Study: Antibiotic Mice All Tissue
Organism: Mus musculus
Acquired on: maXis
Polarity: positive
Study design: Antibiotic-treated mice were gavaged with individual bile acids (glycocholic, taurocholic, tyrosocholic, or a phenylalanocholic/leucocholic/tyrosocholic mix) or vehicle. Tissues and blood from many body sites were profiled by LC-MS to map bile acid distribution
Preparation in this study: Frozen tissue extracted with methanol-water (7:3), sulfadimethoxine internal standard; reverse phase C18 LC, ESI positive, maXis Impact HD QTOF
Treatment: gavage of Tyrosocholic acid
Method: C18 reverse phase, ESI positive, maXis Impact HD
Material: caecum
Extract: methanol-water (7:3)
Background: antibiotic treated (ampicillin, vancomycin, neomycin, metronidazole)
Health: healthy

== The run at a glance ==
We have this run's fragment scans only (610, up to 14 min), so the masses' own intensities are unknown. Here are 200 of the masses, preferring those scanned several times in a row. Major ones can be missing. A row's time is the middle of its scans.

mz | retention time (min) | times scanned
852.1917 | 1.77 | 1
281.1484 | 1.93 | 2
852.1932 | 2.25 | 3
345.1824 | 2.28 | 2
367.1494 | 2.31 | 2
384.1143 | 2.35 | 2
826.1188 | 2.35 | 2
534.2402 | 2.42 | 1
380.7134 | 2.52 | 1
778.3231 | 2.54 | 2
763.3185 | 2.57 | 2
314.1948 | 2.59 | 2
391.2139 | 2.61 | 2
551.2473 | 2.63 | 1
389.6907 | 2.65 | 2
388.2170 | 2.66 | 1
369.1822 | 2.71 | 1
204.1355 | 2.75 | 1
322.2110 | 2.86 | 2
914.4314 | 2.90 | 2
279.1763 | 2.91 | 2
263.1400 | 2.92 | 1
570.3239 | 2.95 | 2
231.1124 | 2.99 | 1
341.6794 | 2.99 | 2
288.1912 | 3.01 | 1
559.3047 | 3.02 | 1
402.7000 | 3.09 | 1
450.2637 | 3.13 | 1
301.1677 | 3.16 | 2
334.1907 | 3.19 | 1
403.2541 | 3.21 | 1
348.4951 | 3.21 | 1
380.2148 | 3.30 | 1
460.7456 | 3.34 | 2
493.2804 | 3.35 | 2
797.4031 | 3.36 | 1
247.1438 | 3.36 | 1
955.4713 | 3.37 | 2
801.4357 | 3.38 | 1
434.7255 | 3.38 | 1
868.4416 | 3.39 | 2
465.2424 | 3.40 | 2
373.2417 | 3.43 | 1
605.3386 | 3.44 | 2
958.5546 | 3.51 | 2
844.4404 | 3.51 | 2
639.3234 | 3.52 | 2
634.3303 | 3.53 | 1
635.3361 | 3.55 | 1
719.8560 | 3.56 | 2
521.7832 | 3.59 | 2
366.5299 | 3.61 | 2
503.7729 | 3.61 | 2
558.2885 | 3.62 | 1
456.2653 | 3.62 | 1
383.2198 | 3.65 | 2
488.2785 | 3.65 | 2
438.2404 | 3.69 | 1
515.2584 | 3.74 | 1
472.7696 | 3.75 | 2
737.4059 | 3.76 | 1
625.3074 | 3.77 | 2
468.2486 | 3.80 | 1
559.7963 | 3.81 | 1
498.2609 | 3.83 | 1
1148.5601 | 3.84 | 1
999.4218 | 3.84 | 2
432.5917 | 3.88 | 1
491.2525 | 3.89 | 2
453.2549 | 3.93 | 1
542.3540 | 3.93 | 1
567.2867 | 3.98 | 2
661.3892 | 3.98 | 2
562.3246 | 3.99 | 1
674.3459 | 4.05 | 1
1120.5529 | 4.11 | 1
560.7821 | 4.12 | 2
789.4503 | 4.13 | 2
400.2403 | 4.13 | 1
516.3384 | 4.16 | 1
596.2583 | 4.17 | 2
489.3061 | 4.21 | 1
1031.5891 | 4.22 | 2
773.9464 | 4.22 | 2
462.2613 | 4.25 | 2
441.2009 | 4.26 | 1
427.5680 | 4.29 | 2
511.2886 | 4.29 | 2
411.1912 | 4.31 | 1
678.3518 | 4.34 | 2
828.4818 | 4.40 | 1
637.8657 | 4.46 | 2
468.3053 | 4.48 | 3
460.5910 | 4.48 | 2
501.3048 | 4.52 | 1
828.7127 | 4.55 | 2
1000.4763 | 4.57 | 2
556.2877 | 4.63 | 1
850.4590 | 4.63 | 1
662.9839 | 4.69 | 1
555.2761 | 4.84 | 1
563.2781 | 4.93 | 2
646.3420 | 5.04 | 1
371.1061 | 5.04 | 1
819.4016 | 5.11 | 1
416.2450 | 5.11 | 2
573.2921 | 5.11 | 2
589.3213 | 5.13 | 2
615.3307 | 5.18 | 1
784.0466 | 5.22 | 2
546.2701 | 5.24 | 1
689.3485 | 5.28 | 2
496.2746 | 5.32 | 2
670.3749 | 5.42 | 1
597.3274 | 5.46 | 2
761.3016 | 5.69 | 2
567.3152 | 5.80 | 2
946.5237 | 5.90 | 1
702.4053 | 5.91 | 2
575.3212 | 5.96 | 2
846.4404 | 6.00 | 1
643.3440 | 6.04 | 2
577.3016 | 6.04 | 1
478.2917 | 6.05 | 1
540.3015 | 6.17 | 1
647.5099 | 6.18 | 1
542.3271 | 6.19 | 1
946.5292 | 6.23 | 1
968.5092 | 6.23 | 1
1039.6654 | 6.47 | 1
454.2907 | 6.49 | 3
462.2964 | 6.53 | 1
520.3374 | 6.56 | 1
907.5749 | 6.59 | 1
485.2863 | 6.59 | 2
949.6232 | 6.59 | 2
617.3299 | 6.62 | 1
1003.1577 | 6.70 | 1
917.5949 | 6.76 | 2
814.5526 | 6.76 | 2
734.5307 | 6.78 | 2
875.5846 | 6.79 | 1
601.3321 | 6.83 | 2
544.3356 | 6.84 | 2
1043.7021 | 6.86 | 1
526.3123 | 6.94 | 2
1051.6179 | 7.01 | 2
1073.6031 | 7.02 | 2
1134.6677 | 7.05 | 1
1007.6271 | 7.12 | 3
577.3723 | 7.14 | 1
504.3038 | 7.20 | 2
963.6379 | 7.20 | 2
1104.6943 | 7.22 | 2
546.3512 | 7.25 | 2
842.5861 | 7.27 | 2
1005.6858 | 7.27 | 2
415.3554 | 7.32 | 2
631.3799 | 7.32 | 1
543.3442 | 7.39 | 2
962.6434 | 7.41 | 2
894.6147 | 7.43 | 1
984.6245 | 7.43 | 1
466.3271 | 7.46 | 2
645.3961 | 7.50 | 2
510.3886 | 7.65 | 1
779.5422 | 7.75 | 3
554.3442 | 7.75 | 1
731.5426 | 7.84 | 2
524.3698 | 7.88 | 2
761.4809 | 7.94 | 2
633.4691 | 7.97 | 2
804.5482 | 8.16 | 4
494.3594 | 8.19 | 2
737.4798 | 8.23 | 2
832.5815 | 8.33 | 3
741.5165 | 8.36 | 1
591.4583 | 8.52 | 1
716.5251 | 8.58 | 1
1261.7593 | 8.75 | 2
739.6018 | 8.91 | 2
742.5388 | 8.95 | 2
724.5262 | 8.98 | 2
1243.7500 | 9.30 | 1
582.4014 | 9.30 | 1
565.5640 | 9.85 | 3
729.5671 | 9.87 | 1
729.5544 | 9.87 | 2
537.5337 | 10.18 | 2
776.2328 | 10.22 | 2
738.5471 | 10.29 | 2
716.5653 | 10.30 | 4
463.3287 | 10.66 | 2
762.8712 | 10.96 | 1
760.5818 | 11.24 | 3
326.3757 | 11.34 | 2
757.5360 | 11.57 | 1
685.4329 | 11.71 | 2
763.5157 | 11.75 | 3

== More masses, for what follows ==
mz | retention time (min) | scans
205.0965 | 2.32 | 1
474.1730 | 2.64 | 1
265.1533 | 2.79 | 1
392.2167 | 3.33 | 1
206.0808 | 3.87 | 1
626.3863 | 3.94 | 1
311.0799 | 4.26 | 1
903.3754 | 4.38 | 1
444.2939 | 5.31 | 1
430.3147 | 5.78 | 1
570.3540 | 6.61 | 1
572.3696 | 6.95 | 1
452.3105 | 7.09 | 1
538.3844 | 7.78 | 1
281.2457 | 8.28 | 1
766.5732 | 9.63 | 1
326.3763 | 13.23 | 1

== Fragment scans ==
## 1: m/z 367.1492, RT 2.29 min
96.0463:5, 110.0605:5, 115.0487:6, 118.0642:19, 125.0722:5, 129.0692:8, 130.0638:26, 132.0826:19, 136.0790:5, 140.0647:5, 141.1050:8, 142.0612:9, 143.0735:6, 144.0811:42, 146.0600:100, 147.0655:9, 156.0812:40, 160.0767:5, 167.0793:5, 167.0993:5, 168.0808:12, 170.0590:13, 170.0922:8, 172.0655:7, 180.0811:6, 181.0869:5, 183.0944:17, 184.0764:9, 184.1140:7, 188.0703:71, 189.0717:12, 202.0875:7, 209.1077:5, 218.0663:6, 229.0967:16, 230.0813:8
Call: Tentative: 1-beta-D-Glucopyranosyl-L-tryptophan (C17H22N2O7, [M+H]+), OC1C(CO)OC(n2cc(CC(N)C(=O)O)c3ccccc32)C(O)C1O, or a close isomer. Compound class: Nucleoside and nucleotide analogues.
Peak assignments:
- 230.0813 = C13H12NO3+
- 229.0967 = C13H13N2O2+
- 218.0663 = C8H12NO6+
- 188.0703 = C11H10NO2+
- 180.0811 = C13H10N+
- 170.0590 = C11H8NO+
- 168.0808 = C12H10N+
- 156.0812 = C11H10N+
- 146.0600 = C9H8NO+
- 144.0811 = C10H10N+
- 129.0692 = C10H9+
- 118.0642 = C8H8N+

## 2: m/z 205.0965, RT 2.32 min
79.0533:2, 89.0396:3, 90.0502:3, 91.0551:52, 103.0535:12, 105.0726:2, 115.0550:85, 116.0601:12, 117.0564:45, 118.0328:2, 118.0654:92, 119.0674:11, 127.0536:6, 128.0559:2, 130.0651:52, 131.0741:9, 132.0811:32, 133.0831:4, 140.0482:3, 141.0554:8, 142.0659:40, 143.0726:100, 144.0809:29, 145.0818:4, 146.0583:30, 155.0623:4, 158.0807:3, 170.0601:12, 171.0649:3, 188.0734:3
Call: C11H12N2O2, seen as [M+H]+. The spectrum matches Tryptophan, NC(Cc1c[nH]c2ccccc12)C(=O)O (MSI level 2). Compound class: Organoheterocyclic compounds > Indoles and derivatives.
Peak assignments:
- 170.0601 = C11H8NO+
- 144.0809 = C10H10N+
- 143.0726 = C10H9N+•
- 140.0482 = C10H6N+
- 132.0811 = C9H10N+ (*Cc1c[nH]c2ccccc12)
- 130.0651 = C9H8N+ indolylmethyl (quinolinium)
- 127.0536 = C10H7+
- 118.0654 = C8H8N+ (*c1c[nH]c2ccccc12)
- 117.0564 = C8H7N+•
- 103.0535 = C8H7+

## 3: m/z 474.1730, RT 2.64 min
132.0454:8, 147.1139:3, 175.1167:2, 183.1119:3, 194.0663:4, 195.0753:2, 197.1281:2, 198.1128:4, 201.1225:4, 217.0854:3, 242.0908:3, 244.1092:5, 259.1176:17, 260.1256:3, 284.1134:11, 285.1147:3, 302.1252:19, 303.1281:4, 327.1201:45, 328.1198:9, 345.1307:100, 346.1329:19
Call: Likely Folinic acid, Nc1nc(=O)c2c([nH]1)NCC(CNc1ccc(C(=O)NC(CCC(=O)O)C(=O)O)cc1)N2C=O (C20H23N7O7, [M+H]+). Likely class: Carboxylic acids and derivatives.
Possible structures for C20H23N7O7 [M+H]+ (probability):
- 74% Folinic acid, Nc1nc(=O)c2c([nH]1)NCC(CNc1ccc(C(=O)NC(CCC(=O)O)C(=O)O)cc1)N2C=O
- 5% CN1C(=O)c2nc(N)nc(=O)n2CC1CNc1ccc(C(=O)NC(CCC(=O)O)C(=O)O)cc1
- 3% 10-Formyltetrahydrofolate, Nc1nc2c(c(=O)[nH]1)NC(CN(C=O)c1ccc(C(=O)NC(CCC(=O)O)C(=O)O)cc1)CN2
- 18% other
Peak assignments:
- 345.1307 = C15H17N6O4+
- 328.1198 = C19H14N5O+

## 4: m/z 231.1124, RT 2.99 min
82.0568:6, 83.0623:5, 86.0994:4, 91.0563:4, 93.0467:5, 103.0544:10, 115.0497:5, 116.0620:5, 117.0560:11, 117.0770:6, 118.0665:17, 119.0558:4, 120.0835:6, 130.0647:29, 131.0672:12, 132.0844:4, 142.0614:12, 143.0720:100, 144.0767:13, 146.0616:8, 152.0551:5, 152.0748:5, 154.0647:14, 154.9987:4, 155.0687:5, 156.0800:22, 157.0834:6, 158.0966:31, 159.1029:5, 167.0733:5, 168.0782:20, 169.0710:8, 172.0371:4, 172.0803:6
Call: Tentatively Tetrahydroharman-3-carboxylic acid, CC1NC(C(=O)O)Cc2c1[nH]c1ccccc21 or a related isomer (C13H14N2O2, [M+H]+). Likely class: Harmala alkaloids. This scan alone may not settle the call.
Possible structures for C13H14N2O2 [M+H]+ (probability):
- 44% Tetrahydroharman-3-carboxylic acid, CC1NC(C(=O)O)Cc2c1[nH]c1ccccc21
- 5% CC1c2c([nH]c3ccccc23)CNC1C(=O)O
- 4% CC1NCC(C(=O)O)c2c1[nH]c1ccccc21
- 47% other
Peak assignments:
- 158.0966 = C11H12N+
- 156.0800 = C11H10N+
- 154.0647 = C11H8N+
- 143.0720 = C10H9N+•
- 130.0647 = C9H8N+
- 115.0497 = C4H7N2O2+
- 103.0544 = C8H7+

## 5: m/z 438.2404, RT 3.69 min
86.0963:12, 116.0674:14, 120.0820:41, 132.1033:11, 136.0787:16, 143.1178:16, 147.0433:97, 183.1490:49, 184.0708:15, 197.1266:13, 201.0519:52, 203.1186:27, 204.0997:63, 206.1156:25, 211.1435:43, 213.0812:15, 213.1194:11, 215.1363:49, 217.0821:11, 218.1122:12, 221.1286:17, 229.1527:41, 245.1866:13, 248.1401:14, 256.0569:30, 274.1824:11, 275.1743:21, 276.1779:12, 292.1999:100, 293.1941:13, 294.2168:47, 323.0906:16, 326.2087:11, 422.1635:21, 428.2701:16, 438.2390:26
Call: Tentatively Dicoumaroyl Spermidine, O=C(C=Cc1ccc(O)cc1)NCCCCNCCCNC(=O)C=Cc1ccc(O)cc1 (C25H31N3O4, [M+H]+). This scan alone may not settle the call.
Possible structures for C25H31N3O4 [M+H]+ (probability):
- 58% Dicoumaroyl Spermidine, O=C(C=Cc1ccc(O)cc1)NCCCCNCCCNC(=O)C=Cc1ccc(O)cc1
- 3% O=C1CC(c2ccc(O)cc2)NCCCN(C(=O)C=Cc2ccc(O)cc2)CCCCN1
- 39% other
Peak assignments:
- 438.2390 = C25H32N3O4+ (precursor)
- 326.2087 = C21H28NO2+
- 292.1999 = C16H26N3O2+
- 275.1743 = C16H23N2O2+
- 245.1866 = C12H25N2O3+
- 229.1527 = C11H21N2O3+
- 221.1286 = C12H17N2O2+
- 218.1122 = C8H16N3O4+
- 211.1435 = C11H19N2O2+
- 203.1186 = C12H15N2O+
- 201.0519 = C10H7N3O2+•
- 184.0708 = C7H10N3O3+
- 183.1490 = C10H19N2O+
- 147.0433 = C9H7O2+
- 143.1178 = C7H15N2O+
- 86.0963 = C5H12N+

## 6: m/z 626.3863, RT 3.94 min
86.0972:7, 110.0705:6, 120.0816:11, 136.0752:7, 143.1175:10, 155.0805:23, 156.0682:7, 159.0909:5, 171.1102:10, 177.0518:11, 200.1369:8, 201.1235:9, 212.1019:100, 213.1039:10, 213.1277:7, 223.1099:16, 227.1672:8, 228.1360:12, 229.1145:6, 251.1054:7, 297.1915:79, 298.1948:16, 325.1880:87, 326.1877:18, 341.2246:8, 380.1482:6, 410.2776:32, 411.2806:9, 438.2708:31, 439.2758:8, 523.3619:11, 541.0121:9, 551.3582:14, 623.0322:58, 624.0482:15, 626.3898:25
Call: Tentatively CCC(C)C(NC(=O)CNC(=O)C(CC(C)C)NC(=O)C1CCCN1)C(=O)NC(C(=O)NCC(=O)NCC(=O)O)C(C)CC or a related isomer (C29H51N7O8, [M+H]+). Likely class: Polypeptides.
Peak assignments:
- 626.3898 = C29H52N7O8+ (precursor)
- 523.3619 = C26H47N6O5+
- 438.2708 = C21H36N5O5+
- 251.1054 = C17H15O2+
- 229.1145 = C5H17N4O6+
- 213.1277 = C15H17O+
- 212.1019 = C9H14N3O3+
- 201.1235 = C9H17N2O3+
- 177.0518 = C6H5N6O+
- 159.0909 = C10H11N2+
- 155.0805 = C7H11N2O2+
- 143.1175 = C7H15N2O+
- 136.0752 = C8H10NO+
- 110.0705 = C5H8N3+
- 86.0972 = C5H12N+

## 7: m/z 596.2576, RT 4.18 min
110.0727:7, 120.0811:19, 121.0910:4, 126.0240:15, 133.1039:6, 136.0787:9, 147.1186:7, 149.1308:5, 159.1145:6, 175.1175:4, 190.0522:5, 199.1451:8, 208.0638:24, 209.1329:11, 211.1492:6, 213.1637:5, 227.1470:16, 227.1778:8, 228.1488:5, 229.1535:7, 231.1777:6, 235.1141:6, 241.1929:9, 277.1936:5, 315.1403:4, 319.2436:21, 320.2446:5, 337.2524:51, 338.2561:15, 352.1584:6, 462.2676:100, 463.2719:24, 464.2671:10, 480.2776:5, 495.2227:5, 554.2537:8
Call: Tentatively 3-Sulfocholyltaurine, CC(CCC(=O)NCCS(=O)(=O)O)C1CCC2C3C(O)CC4CC(OS(=O)(=O)O)CCC4(C)C3CC(O)C12C or a related isomer (C26H45NO10S2, [M+H]+). Likely class: Steroids and steroid derivatives.
Possible structures for C26H45NO10S2 [M+H]+ (probability):
- 40% 3-Sulfocholyltaurine, CC(CCC(=O)NCCS(=O)(=O)O)C1CCC2C3C(O)CC4CC(OS(=O)(=O)O)CCC4(C)C3CC(O)C12C
- 13% CC(CCC(=O)NCCS(=O)(=O)O)C1CCC2C3C(OS(=O)(=O)O)CC4CC(O)CCC4(C)C3CC(O)C12C
- 6% CC(CCC(=O)NCCS(=O)(=O)O)C1CCC2C3C(OS(=O)(=O)O)C(O)C4CC(O)CCC4(C)C3CCC12C
- 41% other
Peak assignments:
- 495.2227 = C22H39O10S+
- 464.2671 = C22H42NO7S+
- 337.2524 = C24H33O+
- 319.2436 = C21H35S+
- 315.1403 = C19H23O2S+
- 277.1936 = C21H25+
- 235.1141 = C14H19OS+
- 231.1777 = C13H27OS+
- 227.1778 = C17H23+
- 227.1470 = C13H23OS+
- 213.1637 = C16H21+
- 209.1329 = C16H17+
- 208.0638 = C7H14NO4S+
- 190.0522 = C7H12NO3S+
- 136.0787 = C5H14NOS+
- 133.1039 = C7H17S+

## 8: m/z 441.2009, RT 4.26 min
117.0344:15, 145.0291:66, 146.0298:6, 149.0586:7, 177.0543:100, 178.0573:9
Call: Likely Diferuloyl putrescine, COc1cc(C=CC(=O)NCCCCNC(=O)C=Cc2ccc(O)c(OC)c2)ccc1O or a close isomer (C24H28N2O6, [M+H]+). This scan alone may not settle the call.
Possible structures for C24H28N2O6 [M+H]+ (probability):
- 42% Diferuloyl putrescine, COc1cc(C=CC(=O)NCCCCNC(=O)C=Cc2ccc(O)c(OC)c2)ccc1O
- 58% other
Peak assignments:
- 177.0543 = C10H9O3+
- 149.0586 = C9H9O2+

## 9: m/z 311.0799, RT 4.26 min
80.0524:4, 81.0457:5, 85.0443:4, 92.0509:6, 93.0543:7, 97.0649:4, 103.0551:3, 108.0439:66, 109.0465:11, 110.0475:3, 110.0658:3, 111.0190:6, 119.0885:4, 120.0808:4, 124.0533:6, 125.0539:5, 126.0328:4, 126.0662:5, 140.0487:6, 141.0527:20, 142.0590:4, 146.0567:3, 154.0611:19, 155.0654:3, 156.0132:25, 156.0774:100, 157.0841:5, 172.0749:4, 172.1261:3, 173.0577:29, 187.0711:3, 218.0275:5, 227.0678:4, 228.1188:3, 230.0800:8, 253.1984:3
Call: Likely Sulfadimethoxine, COc1cc(NS(=O)(=O)c2ccc(N)cc2)nc(OC)n1 (C12H14N4O4S, [M+H]+). Likely class: Benzene and substituted derivatives.
Possible structures for C12H14N4O4S [M+H]+ (probability):
- 76% Sulfadimethoxine, COc1cc(NS(=O)(=O)c2ccc(N)cc2)nc(OC)n1
- 8% Sulfadoxine, COc1ncnc(NS(=O)(=O)c2ccc(N)cc2)c1OC
- 7% sulphamoprine, COc1cc(OC)nc(NS(=O)(=O)c2ccc(N)cc2)n1
- 9% other
Peak assignments:
- 218.0275 = C11H8NO2S+
- 173.0577 = C9H7N3O+•
- 172.0749 = C11H10NO+
- 154.0611 = C6H8N3O2+ (*Nc1cc(OC)nc(OC)n1)
- 141.0527 = C5H7N3O2+•
- 126.0662 = C5H8N3O+
- 111.0190 = C4H3N2O2+
- 108.0439 = C6H6NO+
- 93.0543 = C3H9O3+

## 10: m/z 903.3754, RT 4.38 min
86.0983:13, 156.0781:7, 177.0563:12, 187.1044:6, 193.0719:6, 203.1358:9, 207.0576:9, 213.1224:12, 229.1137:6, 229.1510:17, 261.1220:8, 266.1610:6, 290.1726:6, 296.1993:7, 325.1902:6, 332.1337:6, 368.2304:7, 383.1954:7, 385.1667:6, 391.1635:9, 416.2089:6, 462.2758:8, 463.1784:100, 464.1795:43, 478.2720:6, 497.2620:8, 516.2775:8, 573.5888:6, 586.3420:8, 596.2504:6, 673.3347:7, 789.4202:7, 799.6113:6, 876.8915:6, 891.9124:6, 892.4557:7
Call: Tentatively Diferuloyl putrescine, COc1cc(C=CC(=O)NCCCCNC(=O)C=Cc2ccc(O)c(OC)c2)ccc1O (C24H28N2O6, [2M+Na]+). Another ion of the same compound would help confirm this.
Peak assignments:
- 332.1337 = C14H22NO8+
- 266.1610 = C15H21N3Na+
- 261.1220 = C14H17N2O3+
- 229.1510 = C9H22N2NaO3+
- 229.1137 = C5H17N4O6+
- 213.1224 = C10H17N2O3+
- 207.0576 = C4H12N2NaO6+
- 187.1044 = C6H16N2NaO3+
- 177.0563 = C13H7N+•
- 156.0781 = C9H11NNa+

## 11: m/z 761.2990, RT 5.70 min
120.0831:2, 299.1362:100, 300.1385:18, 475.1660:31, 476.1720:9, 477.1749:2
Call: Tentatively Bilirubin glucuronide, C=CC1=C(C)C(=Cc2[nH]c(Cc3[nH]c(C=C4NC(=O)C(C)=C4C=C)c(C)c3CCC(=O)O)c(CCC(=O)OC3OC(C(=O)O)C(O)C(O)C3O)c2C)NC1=O or a related isomer (C39H44N4O12, [M+H]+). Likely class: Tetrapyrroles and derivatives.
Possible structures for C39H44N4O12 [M+H]+ (probability):
- 23% Bilirubin glucuronide, C=CC1=C(C)C(=Cc2[nH]c(Cc3[nH]c(C=C4NC(=O)C(C)=C4C=C)c(C)c3CCC(=O)O)c(CCC(=O)OC3OC(C(=O)O)C(O)C(O)C3O)c2C)NC1=O
- 21% mono(glucosyluronic acid)bilirubin, C=CC1=C(C)C(=Cc2[nH]c(Cc3[nH]c(C=C4NC(=O)C(C)=C4C=C)c(C)c3CCC(=O)OC3OC(C(=O)O)C(O)C(O)C3O)c(CCC(=O)O)c2C)NC1=O
- 3% C=CC1=C(C)C(=Cc2[nH]c(Cc3[nH]c(C=C4NC(=O)C(C)=C4C=C)c(C)c3CCC(=O)O)c(CCC(=O)OC3C(O)C(O)OC(C(=O)O)C3O)c2C)NC1=O
- 3% C=CC1=C(C)C(=Cc2[nH]c(Cc3[nH]c(C=C4NC(=O)C(C)=C4C=C)c(C)c3CCC(=O)O)c(CCC(=O)OC3C(O)OC(C(=O)O)C(O)C3O)c2C)NC1=O
- 50% other
Peak assignments:
- 299.1362 = C14H21NO6+•

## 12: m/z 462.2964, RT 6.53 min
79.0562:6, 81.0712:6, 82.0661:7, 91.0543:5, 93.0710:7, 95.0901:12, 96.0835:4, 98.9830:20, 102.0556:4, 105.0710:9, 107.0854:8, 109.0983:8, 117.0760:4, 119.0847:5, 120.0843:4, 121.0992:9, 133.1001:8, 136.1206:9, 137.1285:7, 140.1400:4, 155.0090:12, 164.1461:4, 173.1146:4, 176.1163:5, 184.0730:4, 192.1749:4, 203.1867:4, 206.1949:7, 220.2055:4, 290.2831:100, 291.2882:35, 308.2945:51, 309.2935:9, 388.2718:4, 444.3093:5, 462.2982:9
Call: Probably LPE O-18:3, C23H44NO6P, as [M+H]+. This scan alone may not settle the call.
Peak assignments:
- 462.2982 = C23H45NO6P+ (precursor)
- 308.2945 = C20H38NO+
- 290.2831 = C20H36N+
- 220.2055 = C15H26N+
- 155.0090 = C3H8O5P+
- 133.1001 = C10H13+
- 119.0847 = C9H11+
- 107.0854 = C8H11+
- 98.9830 = H4O4P+
- 91.0543 = C7H7+

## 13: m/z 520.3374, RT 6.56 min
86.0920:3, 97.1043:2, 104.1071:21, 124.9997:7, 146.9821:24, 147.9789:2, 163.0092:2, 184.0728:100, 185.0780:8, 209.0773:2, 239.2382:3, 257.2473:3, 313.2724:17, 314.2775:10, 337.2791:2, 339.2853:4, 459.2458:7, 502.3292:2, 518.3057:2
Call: Tentatively the lipid LPC 18:2 (C26H50NO7P, [M+H]+).
Peak assignments:
- 313.2724 = C19H37O3+
- 184.0728 = C5H15NO4P+
- 124.9997 = C2H6O4P+
- 104.1071 = C5H14NO+

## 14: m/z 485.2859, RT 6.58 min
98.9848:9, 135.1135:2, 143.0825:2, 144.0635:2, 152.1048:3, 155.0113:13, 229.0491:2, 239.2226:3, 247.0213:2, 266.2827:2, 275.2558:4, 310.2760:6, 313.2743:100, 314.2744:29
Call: Probably LPG 16:0, C22H45O9P, as [M+H]+.
Peak assignments:
- 313.2743 = C19H37O3+
- 275.2558 = C16H35O3+
- 98.9848 = H4O4P+

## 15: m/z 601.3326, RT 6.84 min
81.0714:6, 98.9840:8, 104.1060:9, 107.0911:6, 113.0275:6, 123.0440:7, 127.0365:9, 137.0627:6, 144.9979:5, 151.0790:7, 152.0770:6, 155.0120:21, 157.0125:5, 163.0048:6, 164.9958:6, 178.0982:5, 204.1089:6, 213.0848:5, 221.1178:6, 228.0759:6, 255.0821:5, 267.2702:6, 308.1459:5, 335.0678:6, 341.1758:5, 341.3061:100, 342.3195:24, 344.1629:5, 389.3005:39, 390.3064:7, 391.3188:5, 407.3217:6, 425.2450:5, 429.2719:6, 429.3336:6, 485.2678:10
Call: Tentatively the lipid LPI 18:0 (C27H53O12P, [M+H]+). This scan alone may not settle the call.
Peak assignments:
- 485.2678 = C25H42O7P+
- 391.3188 = C25H43O3+
- 341.3061 = C21H41O3+
- 221.1178 = C13H17O3+
- 157.0125 = C6H5O5+
- 123.0440 = C7H7O2+
- 98.9840 = H4O4P+

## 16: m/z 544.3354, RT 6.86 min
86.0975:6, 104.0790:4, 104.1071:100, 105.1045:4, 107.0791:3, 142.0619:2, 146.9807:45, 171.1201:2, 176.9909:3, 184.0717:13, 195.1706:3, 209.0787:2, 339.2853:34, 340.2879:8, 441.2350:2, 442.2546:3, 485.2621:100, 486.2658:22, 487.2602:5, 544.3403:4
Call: C26H52NO7P, [M+Na]+: LPC 18:1 or an isomer (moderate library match). Compound class: lysophosphatidylcholine.
Peak assignments:
- 544.3403 = C26H52NNaO7P+ (precursor)
- 485.2621 = C23H43NaO7P+
- 441.2350 = C21H39NaO6P+
- 339.2853 = C19H40NaO3+
- 146.9807 = C2H5NaO4P+
- 104.1071 = C5H14NO+

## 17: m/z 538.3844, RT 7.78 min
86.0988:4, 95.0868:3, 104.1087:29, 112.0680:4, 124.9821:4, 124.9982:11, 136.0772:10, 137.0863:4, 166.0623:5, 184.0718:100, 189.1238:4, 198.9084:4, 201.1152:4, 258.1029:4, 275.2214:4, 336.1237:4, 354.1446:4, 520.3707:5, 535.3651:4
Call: Probably LPC 19:0, C27H56NO7P, as [M+H]+. This scan alone may not settle the call.
Peak assignments:
- 275.2214 = C15H31O4+
- 184.0718 = C5H15NO4P+
- 166.0623 = C5H13NO3P+

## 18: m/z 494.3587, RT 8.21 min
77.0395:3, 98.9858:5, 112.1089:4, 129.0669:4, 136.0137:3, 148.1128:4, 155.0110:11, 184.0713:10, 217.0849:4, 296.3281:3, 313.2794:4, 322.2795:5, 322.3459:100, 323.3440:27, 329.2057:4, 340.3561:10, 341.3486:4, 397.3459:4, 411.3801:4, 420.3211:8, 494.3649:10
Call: [M+H]+ of LPE O-20:1, C25H52NO6P.
Peak assignments:
- 494.3649 = C25H53NO6P+ (precursor)
- 420.3211 = C22H47NO4P+
- 340.3561 = C22H46NO+
- 322.3459 = C22H44N+

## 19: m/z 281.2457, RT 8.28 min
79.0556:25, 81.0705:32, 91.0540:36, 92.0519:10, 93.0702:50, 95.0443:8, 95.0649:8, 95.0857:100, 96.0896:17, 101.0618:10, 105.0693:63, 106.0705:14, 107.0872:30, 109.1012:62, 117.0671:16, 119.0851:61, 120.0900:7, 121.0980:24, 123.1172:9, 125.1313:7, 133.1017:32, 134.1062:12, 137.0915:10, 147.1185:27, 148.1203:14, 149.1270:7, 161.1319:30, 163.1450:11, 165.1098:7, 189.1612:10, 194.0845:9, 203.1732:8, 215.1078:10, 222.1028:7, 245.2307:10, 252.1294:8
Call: Tentatively the lipid FA 18:2 (C18H32O2, [M+H]+).
Peak assignments:
- 133.1017 = C10H13+
- 125.1313 = C9H17+
- 123.1172 = C9H15+
- 119.0851 = C9H11+
- 109.1012 = C8H13+
- 105.0693 = C8H9+
- 95.0857 = C7H11+
- 93.0702 = C7H9+
- 91.0540 = C7H7+
- 81.0705 = C6H9+

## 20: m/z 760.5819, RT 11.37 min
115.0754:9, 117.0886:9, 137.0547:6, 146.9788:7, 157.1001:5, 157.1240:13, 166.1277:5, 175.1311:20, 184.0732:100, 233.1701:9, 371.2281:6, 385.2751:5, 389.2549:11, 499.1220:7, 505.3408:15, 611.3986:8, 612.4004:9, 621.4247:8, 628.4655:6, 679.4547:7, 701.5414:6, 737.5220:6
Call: [M+H]+ of PC 34:1, C42H82NO8P.
Peak assignments:
- 628.4655 = C35H67NO6P+
- 389.2549 = C23H35NO4+•
- 184.0732 = C5H15NO4P+
- 157.1001 = C12H13+
- 115.0754 = C6H11O2+

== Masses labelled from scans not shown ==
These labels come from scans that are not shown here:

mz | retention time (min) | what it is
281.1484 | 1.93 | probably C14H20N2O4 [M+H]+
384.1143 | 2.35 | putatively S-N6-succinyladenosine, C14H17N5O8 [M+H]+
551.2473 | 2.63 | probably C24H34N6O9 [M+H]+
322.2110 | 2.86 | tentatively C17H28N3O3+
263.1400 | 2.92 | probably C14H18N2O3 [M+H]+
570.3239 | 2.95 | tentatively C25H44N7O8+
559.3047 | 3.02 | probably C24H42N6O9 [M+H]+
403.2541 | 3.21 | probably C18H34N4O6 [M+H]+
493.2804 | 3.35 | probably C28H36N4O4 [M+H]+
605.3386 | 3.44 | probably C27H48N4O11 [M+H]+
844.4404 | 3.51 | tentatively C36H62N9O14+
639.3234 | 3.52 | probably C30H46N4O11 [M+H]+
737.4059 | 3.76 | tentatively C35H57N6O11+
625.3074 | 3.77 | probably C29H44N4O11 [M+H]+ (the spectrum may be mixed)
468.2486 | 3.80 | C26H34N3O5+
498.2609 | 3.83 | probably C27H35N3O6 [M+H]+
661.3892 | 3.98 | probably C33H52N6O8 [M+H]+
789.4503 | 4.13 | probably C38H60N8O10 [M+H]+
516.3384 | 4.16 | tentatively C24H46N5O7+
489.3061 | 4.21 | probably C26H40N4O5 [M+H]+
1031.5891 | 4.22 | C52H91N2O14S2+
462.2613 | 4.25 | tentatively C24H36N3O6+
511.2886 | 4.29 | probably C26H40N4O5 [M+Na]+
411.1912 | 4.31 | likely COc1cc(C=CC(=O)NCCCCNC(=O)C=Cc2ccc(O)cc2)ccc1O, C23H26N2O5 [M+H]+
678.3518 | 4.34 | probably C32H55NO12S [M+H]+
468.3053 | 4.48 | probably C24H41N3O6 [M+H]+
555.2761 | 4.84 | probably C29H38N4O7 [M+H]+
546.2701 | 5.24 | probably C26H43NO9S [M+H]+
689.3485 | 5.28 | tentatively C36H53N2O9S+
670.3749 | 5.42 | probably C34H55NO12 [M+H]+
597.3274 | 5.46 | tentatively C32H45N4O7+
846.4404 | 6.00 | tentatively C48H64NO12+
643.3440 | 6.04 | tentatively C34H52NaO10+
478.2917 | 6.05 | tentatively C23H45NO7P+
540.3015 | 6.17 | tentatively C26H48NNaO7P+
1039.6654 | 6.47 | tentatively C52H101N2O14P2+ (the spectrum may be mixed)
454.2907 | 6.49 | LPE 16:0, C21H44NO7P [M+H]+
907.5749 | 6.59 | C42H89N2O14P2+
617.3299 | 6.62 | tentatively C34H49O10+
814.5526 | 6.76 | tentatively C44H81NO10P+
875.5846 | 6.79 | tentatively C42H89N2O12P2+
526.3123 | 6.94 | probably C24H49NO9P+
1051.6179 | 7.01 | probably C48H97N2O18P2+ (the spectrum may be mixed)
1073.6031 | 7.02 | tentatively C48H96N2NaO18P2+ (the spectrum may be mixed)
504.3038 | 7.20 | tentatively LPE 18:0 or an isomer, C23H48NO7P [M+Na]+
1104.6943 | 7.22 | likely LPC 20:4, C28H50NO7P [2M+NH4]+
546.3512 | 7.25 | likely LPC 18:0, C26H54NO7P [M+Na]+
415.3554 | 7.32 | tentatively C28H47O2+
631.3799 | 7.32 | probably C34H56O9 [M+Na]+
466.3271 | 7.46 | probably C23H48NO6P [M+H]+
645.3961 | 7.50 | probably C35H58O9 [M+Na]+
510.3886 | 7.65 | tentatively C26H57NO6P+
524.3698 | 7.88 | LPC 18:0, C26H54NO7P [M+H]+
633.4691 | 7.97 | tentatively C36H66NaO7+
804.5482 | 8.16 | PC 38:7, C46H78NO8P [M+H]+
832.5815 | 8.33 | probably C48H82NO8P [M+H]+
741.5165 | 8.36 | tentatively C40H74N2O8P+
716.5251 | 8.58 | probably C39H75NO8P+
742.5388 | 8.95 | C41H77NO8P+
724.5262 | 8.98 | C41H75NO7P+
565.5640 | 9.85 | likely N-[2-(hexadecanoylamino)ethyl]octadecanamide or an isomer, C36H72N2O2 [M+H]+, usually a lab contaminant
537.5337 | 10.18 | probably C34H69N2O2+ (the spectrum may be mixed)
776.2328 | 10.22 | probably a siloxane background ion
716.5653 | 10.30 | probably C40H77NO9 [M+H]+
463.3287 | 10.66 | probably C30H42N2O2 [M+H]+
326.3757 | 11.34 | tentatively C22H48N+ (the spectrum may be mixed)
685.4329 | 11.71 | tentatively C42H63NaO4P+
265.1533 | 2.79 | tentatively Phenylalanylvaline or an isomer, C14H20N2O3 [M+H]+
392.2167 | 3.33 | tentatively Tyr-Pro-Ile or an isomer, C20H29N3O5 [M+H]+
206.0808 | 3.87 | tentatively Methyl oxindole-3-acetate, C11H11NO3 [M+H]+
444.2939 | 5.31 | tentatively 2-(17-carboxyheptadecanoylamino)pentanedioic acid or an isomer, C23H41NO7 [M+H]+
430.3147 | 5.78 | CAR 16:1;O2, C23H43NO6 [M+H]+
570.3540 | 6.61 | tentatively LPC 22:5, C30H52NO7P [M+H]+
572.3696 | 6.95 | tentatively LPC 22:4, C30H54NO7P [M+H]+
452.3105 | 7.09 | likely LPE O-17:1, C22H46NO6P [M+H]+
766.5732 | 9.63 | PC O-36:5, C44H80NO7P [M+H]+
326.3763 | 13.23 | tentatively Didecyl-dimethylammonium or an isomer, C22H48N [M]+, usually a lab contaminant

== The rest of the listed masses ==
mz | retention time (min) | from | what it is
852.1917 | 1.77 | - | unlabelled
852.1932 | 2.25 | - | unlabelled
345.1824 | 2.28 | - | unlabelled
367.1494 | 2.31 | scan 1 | tentatively 1-beta-D-Glucopyranosyl-L-tryptophan or an isomer, C17H22N2O7 [M+H]+
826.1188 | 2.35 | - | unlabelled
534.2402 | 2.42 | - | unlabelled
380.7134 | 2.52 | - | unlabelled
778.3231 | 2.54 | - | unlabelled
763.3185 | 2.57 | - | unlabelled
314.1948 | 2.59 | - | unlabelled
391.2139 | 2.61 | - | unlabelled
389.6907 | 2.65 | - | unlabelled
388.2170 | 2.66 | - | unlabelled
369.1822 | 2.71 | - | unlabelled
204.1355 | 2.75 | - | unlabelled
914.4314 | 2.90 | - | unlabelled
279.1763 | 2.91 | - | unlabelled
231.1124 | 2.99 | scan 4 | tentatively Tetrahydroharman-3-carboxylic acid or an isomer, C13H14N2O2 [M+H]+
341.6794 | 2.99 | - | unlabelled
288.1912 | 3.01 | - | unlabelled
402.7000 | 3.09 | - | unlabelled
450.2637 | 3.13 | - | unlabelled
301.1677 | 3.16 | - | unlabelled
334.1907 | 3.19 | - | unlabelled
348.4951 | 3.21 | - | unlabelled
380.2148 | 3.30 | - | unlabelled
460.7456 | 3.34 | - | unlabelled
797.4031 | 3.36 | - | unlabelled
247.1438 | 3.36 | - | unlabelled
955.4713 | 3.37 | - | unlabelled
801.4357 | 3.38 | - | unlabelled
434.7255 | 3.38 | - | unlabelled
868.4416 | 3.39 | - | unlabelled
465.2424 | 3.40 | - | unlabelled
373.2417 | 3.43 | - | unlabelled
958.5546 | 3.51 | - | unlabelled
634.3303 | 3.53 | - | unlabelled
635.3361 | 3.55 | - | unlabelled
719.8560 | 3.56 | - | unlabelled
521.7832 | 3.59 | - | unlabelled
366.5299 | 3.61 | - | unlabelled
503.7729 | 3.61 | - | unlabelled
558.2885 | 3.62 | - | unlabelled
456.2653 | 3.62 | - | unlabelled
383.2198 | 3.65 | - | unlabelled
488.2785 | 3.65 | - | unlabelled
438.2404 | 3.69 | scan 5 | tentatively Dicoumaroyl Spermidine, C25H31N3O4 [M+H]+
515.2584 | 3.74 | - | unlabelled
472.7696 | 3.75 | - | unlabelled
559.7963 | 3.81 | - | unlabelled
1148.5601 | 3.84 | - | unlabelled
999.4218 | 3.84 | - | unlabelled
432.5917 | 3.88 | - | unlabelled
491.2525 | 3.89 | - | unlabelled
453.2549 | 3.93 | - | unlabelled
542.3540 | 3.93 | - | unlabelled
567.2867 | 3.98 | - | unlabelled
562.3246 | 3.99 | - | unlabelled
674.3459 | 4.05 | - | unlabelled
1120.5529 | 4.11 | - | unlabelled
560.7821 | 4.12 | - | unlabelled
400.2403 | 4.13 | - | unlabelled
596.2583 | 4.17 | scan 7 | tentatively 3-Sulfocholyltaurine or an isomer, C26H45NO10S2 [M+H]+
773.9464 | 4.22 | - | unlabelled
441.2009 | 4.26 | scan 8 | likely Diferuloyl putrescine or an isomer, C24H28N2O6 [M+H]+
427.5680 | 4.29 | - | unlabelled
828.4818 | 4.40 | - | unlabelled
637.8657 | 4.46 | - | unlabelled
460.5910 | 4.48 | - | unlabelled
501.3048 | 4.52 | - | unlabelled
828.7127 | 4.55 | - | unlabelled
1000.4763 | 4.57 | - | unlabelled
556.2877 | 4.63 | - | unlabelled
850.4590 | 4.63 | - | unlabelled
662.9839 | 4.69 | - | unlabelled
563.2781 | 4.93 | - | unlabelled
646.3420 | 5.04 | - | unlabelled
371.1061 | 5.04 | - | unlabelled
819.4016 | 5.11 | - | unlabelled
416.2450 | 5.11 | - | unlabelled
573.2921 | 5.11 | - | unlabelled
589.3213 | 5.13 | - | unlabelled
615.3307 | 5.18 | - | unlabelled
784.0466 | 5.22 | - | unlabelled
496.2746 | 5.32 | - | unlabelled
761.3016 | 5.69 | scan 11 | tentatively Bilirubin glucuronide or an isomer, C39H44N4O12 [M+H]+
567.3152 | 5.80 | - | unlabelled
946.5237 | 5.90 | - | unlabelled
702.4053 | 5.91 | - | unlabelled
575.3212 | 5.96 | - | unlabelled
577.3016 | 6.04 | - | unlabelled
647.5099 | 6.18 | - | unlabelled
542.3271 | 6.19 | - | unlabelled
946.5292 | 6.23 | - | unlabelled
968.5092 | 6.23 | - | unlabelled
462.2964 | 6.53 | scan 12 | likely LPE O-18:3, C23H44NO6P [M+H]+
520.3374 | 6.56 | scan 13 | tentatively LPC 18:2, C26H50NO7P [M+H]+
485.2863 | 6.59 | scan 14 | likely LPG 16:0, C22H45O9P [M+H]+
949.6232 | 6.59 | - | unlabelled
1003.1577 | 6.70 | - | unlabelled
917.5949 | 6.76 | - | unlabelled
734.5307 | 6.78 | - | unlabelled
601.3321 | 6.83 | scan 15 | tentatively LPI 18:0, C27H53O12P [M+H]+
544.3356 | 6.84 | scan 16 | tentatively LPC 18:1 or an isomer, C26H52NO7P [M+Na]+
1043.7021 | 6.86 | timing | probably [2M+H]+ of the molecule that gives 544.3356 (tentatively LPC 18:1 or an isomer)
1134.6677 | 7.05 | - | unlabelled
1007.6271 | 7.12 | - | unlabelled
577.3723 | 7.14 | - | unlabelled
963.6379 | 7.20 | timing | probably [2M+H]+ of the molecule that gives 504.3038 (tentatively LPE 18:0 or an isomer)
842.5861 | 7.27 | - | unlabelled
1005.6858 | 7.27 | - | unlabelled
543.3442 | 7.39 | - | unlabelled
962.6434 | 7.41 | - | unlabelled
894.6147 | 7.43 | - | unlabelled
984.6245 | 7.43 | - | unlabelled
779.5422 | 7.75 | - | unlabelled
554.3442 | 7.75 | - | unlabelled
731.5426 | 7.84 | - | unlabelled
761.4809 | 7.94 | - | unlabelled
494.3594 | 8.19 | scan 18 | LPE O-20:1, C25H52NO6P [M+H]+
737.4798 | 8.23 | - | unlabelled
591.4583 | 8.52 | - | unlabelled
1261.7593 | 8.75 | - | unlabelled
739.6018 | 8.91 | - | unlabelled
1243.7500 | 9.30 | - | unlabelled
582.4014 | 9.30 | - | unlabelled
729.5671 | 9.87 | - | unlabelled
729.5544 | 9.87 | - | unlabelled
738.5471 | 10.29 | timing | probably [M+Na]+ of the molecule that gives 716.5653 (C40H77NO9)
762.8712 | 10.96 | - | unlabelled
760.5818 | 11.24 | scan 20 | PC 34:1, C42H82NO8P [M+H]+
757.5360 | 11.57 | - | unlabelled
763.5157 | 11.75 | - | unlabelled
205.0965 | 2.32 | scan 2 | putatively Tryptophan, C11H12N2O2 [M+H]+
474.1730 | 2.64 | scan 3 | likely Folinic acid, C20H23N7O7 [M+H]+
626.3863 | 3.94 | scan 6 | tentatively CCC(C)C(NC(=O)CNC(=O)C(CC(C)C)NC(=O)C1CCCN1)C(=O)NC(C(=O)NCC(=O)NCC(=O)O)C(C)CC or an isomer, C29H51N7O8 [M+H]+
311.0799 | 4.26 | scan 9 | likely Sulfadimethoxine, C12H14N4O4S [M+H]+, often an added standard
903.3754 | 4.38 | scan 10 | tentatively Diferuloyl putrescine, C24H28N2O6 [2M+Na]+
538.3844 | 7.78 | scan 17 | likely LPC 19:0, C27H56NO7P [M+H]+
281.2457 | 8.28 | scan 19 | tentatively FA 18:2, C18H32O2 [M+H]+

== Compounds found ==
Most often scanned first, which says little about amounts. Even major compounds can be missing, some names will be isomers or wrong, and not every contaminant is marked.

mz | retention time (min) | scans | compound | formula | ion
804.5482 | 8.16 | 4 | PC 38:7 | C46H78NO8P | [M+H]+
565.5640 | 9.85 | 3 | likely N-[2-(hexadecanoylamino)ethyl]octadecanamide or an isomer, usually a lab contaminant | C36H72N2O2 | [M+H]+
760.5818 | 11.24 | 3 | PC 34:1 | C42H82NO8P | [M+H]+
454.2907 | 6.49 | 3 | LPE 16:0 | C21H44NO7P | [M+H]+
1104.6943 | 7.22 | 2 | likely LPC 20:4 | C28H50NO7P | [2M+NH4]+
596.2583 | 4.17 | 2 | tentatively 3-Sulfocholyltaurine or an isomer | C26H45NO10S2 | [M+H]+
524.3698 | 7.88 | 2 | LPC 18:0 | C26H54NO7P | [M+H]+
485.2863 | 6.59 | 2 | likely LPG 16:0 | C22H45O9P | [M+H]+
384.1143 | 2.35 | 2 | putatively S-N6-succinyladenosine | C14H17N5O8 | [M+H]+
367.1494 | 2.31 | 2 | tentatively 1-beta-D-Glucopyranosyl-L-tryptophan or an isomer | C17H22N2O7 | [M+H]+
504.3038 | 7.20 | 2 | tentatively LPE 18:0 or an isomer | C23H48NO7P | [M+Na]+
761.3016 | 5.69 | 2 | tentatively Bilirubin glucuronide or an isomer | C39H44N4O12 | [M+H]+
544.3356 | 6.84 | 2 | tentatively LPC 18:1 or an isomer | C26H52NO7P | [M+Na]+
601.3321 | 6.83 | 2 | tentatively LPI 18:0 | C27H53O12P | [M+H]+
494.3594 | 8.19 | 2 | LPE O-20:1 | C25H52NO6P | [M+H]+
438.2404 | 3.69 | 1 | tentatively Dicoumaroyl Spermidine | C25H31N3O4 | [M+H]+
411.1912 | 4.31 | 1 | likely COc1cc(C=CC(=O)NCCCCNC(=O)C=Cc2ccc(O)cc2)ccc1O | C23H26N2O5 | [M+H]+
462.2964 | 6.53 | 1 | likely LPE O-18:3 | C23H44NO6P | [M+H]+
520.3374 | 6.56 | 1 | tentatively LPC 18:2 | C26H50NO7P | [M+H]+
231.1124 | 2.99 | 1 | tentatively Tetrahydroharman-3-carboxylic acid or an isomer | C13H14N2O2 | [M+H]+
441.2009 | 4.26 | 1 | likely Diferuloyl putrescine or an isomer | C24H28N2O6 | [M+H]+
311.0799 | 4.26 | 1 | likely Sulfadimethoxine, often an added standard | C12H14N4O4S | [M+H]+
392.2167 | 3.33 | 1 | tentatively Tyr-Pro-Ile or an isomer | C20H29N3O5 | [M+H]+
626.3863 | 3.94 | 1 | tentatively CCC(C)C(NC(=O)CNC(=O)C(CC(C)C)NC(=O)C1CCCN1)C(=O)NC(C(=O)NCC(=O)NCC(=O)O)C(C)CC or an isomer | C29H51N7O8 | [M+H]+
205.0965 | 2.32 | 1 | putatively Tryptophan | C11H12N2O2 | [M+H]+
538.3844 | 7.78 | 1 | likely LPC 19:0 | C27H56NO7P | [M+H]+
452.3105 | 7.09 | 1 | likely LPE O-17:1 | C22H46NO6P | [M+H]+
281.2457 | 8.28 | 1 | tentatively FA 18:2 | C18H32O2 | [M+H]+
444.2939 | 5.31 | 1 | tentatively 2-(17-carboxyheptadecanoylamino)pentanedioic acid or an isomer | C23H41NO7 | [M+H]+
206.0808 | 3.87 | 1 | tentatively Methyl oxindole-3-acetate | C11H11NO3 | [M+H]+
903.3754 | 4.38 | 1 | tentatively Diferuloyl putrescine | C24H28N2O6 | [2M+Na]+
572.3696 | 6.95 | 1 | tentatively LPC 22:4 | C30H54NO7P | [M+H]+
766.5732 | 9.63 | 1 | PC O-36:5 | C44H80NO7P | [M+H]+
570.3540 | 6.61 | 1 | tentatively LPC 22:5 | C30H52NO7P | [M+H]+
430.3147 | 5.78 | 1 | CAR 16:1;O2 | C23H43NO6 | [M+H]+
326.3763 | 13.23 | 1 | tentatively Didecyl-dimethylammonium or an isomer, usually a lab contaminant | C22H48N | [M]+
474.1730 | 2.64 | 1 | likely Folinic acid | C20H23N7O7 | [M+H]+
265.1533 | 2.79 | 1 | tentatively Phenylalanylvaline or an isomer | C14H20N2O3 | [M+H]+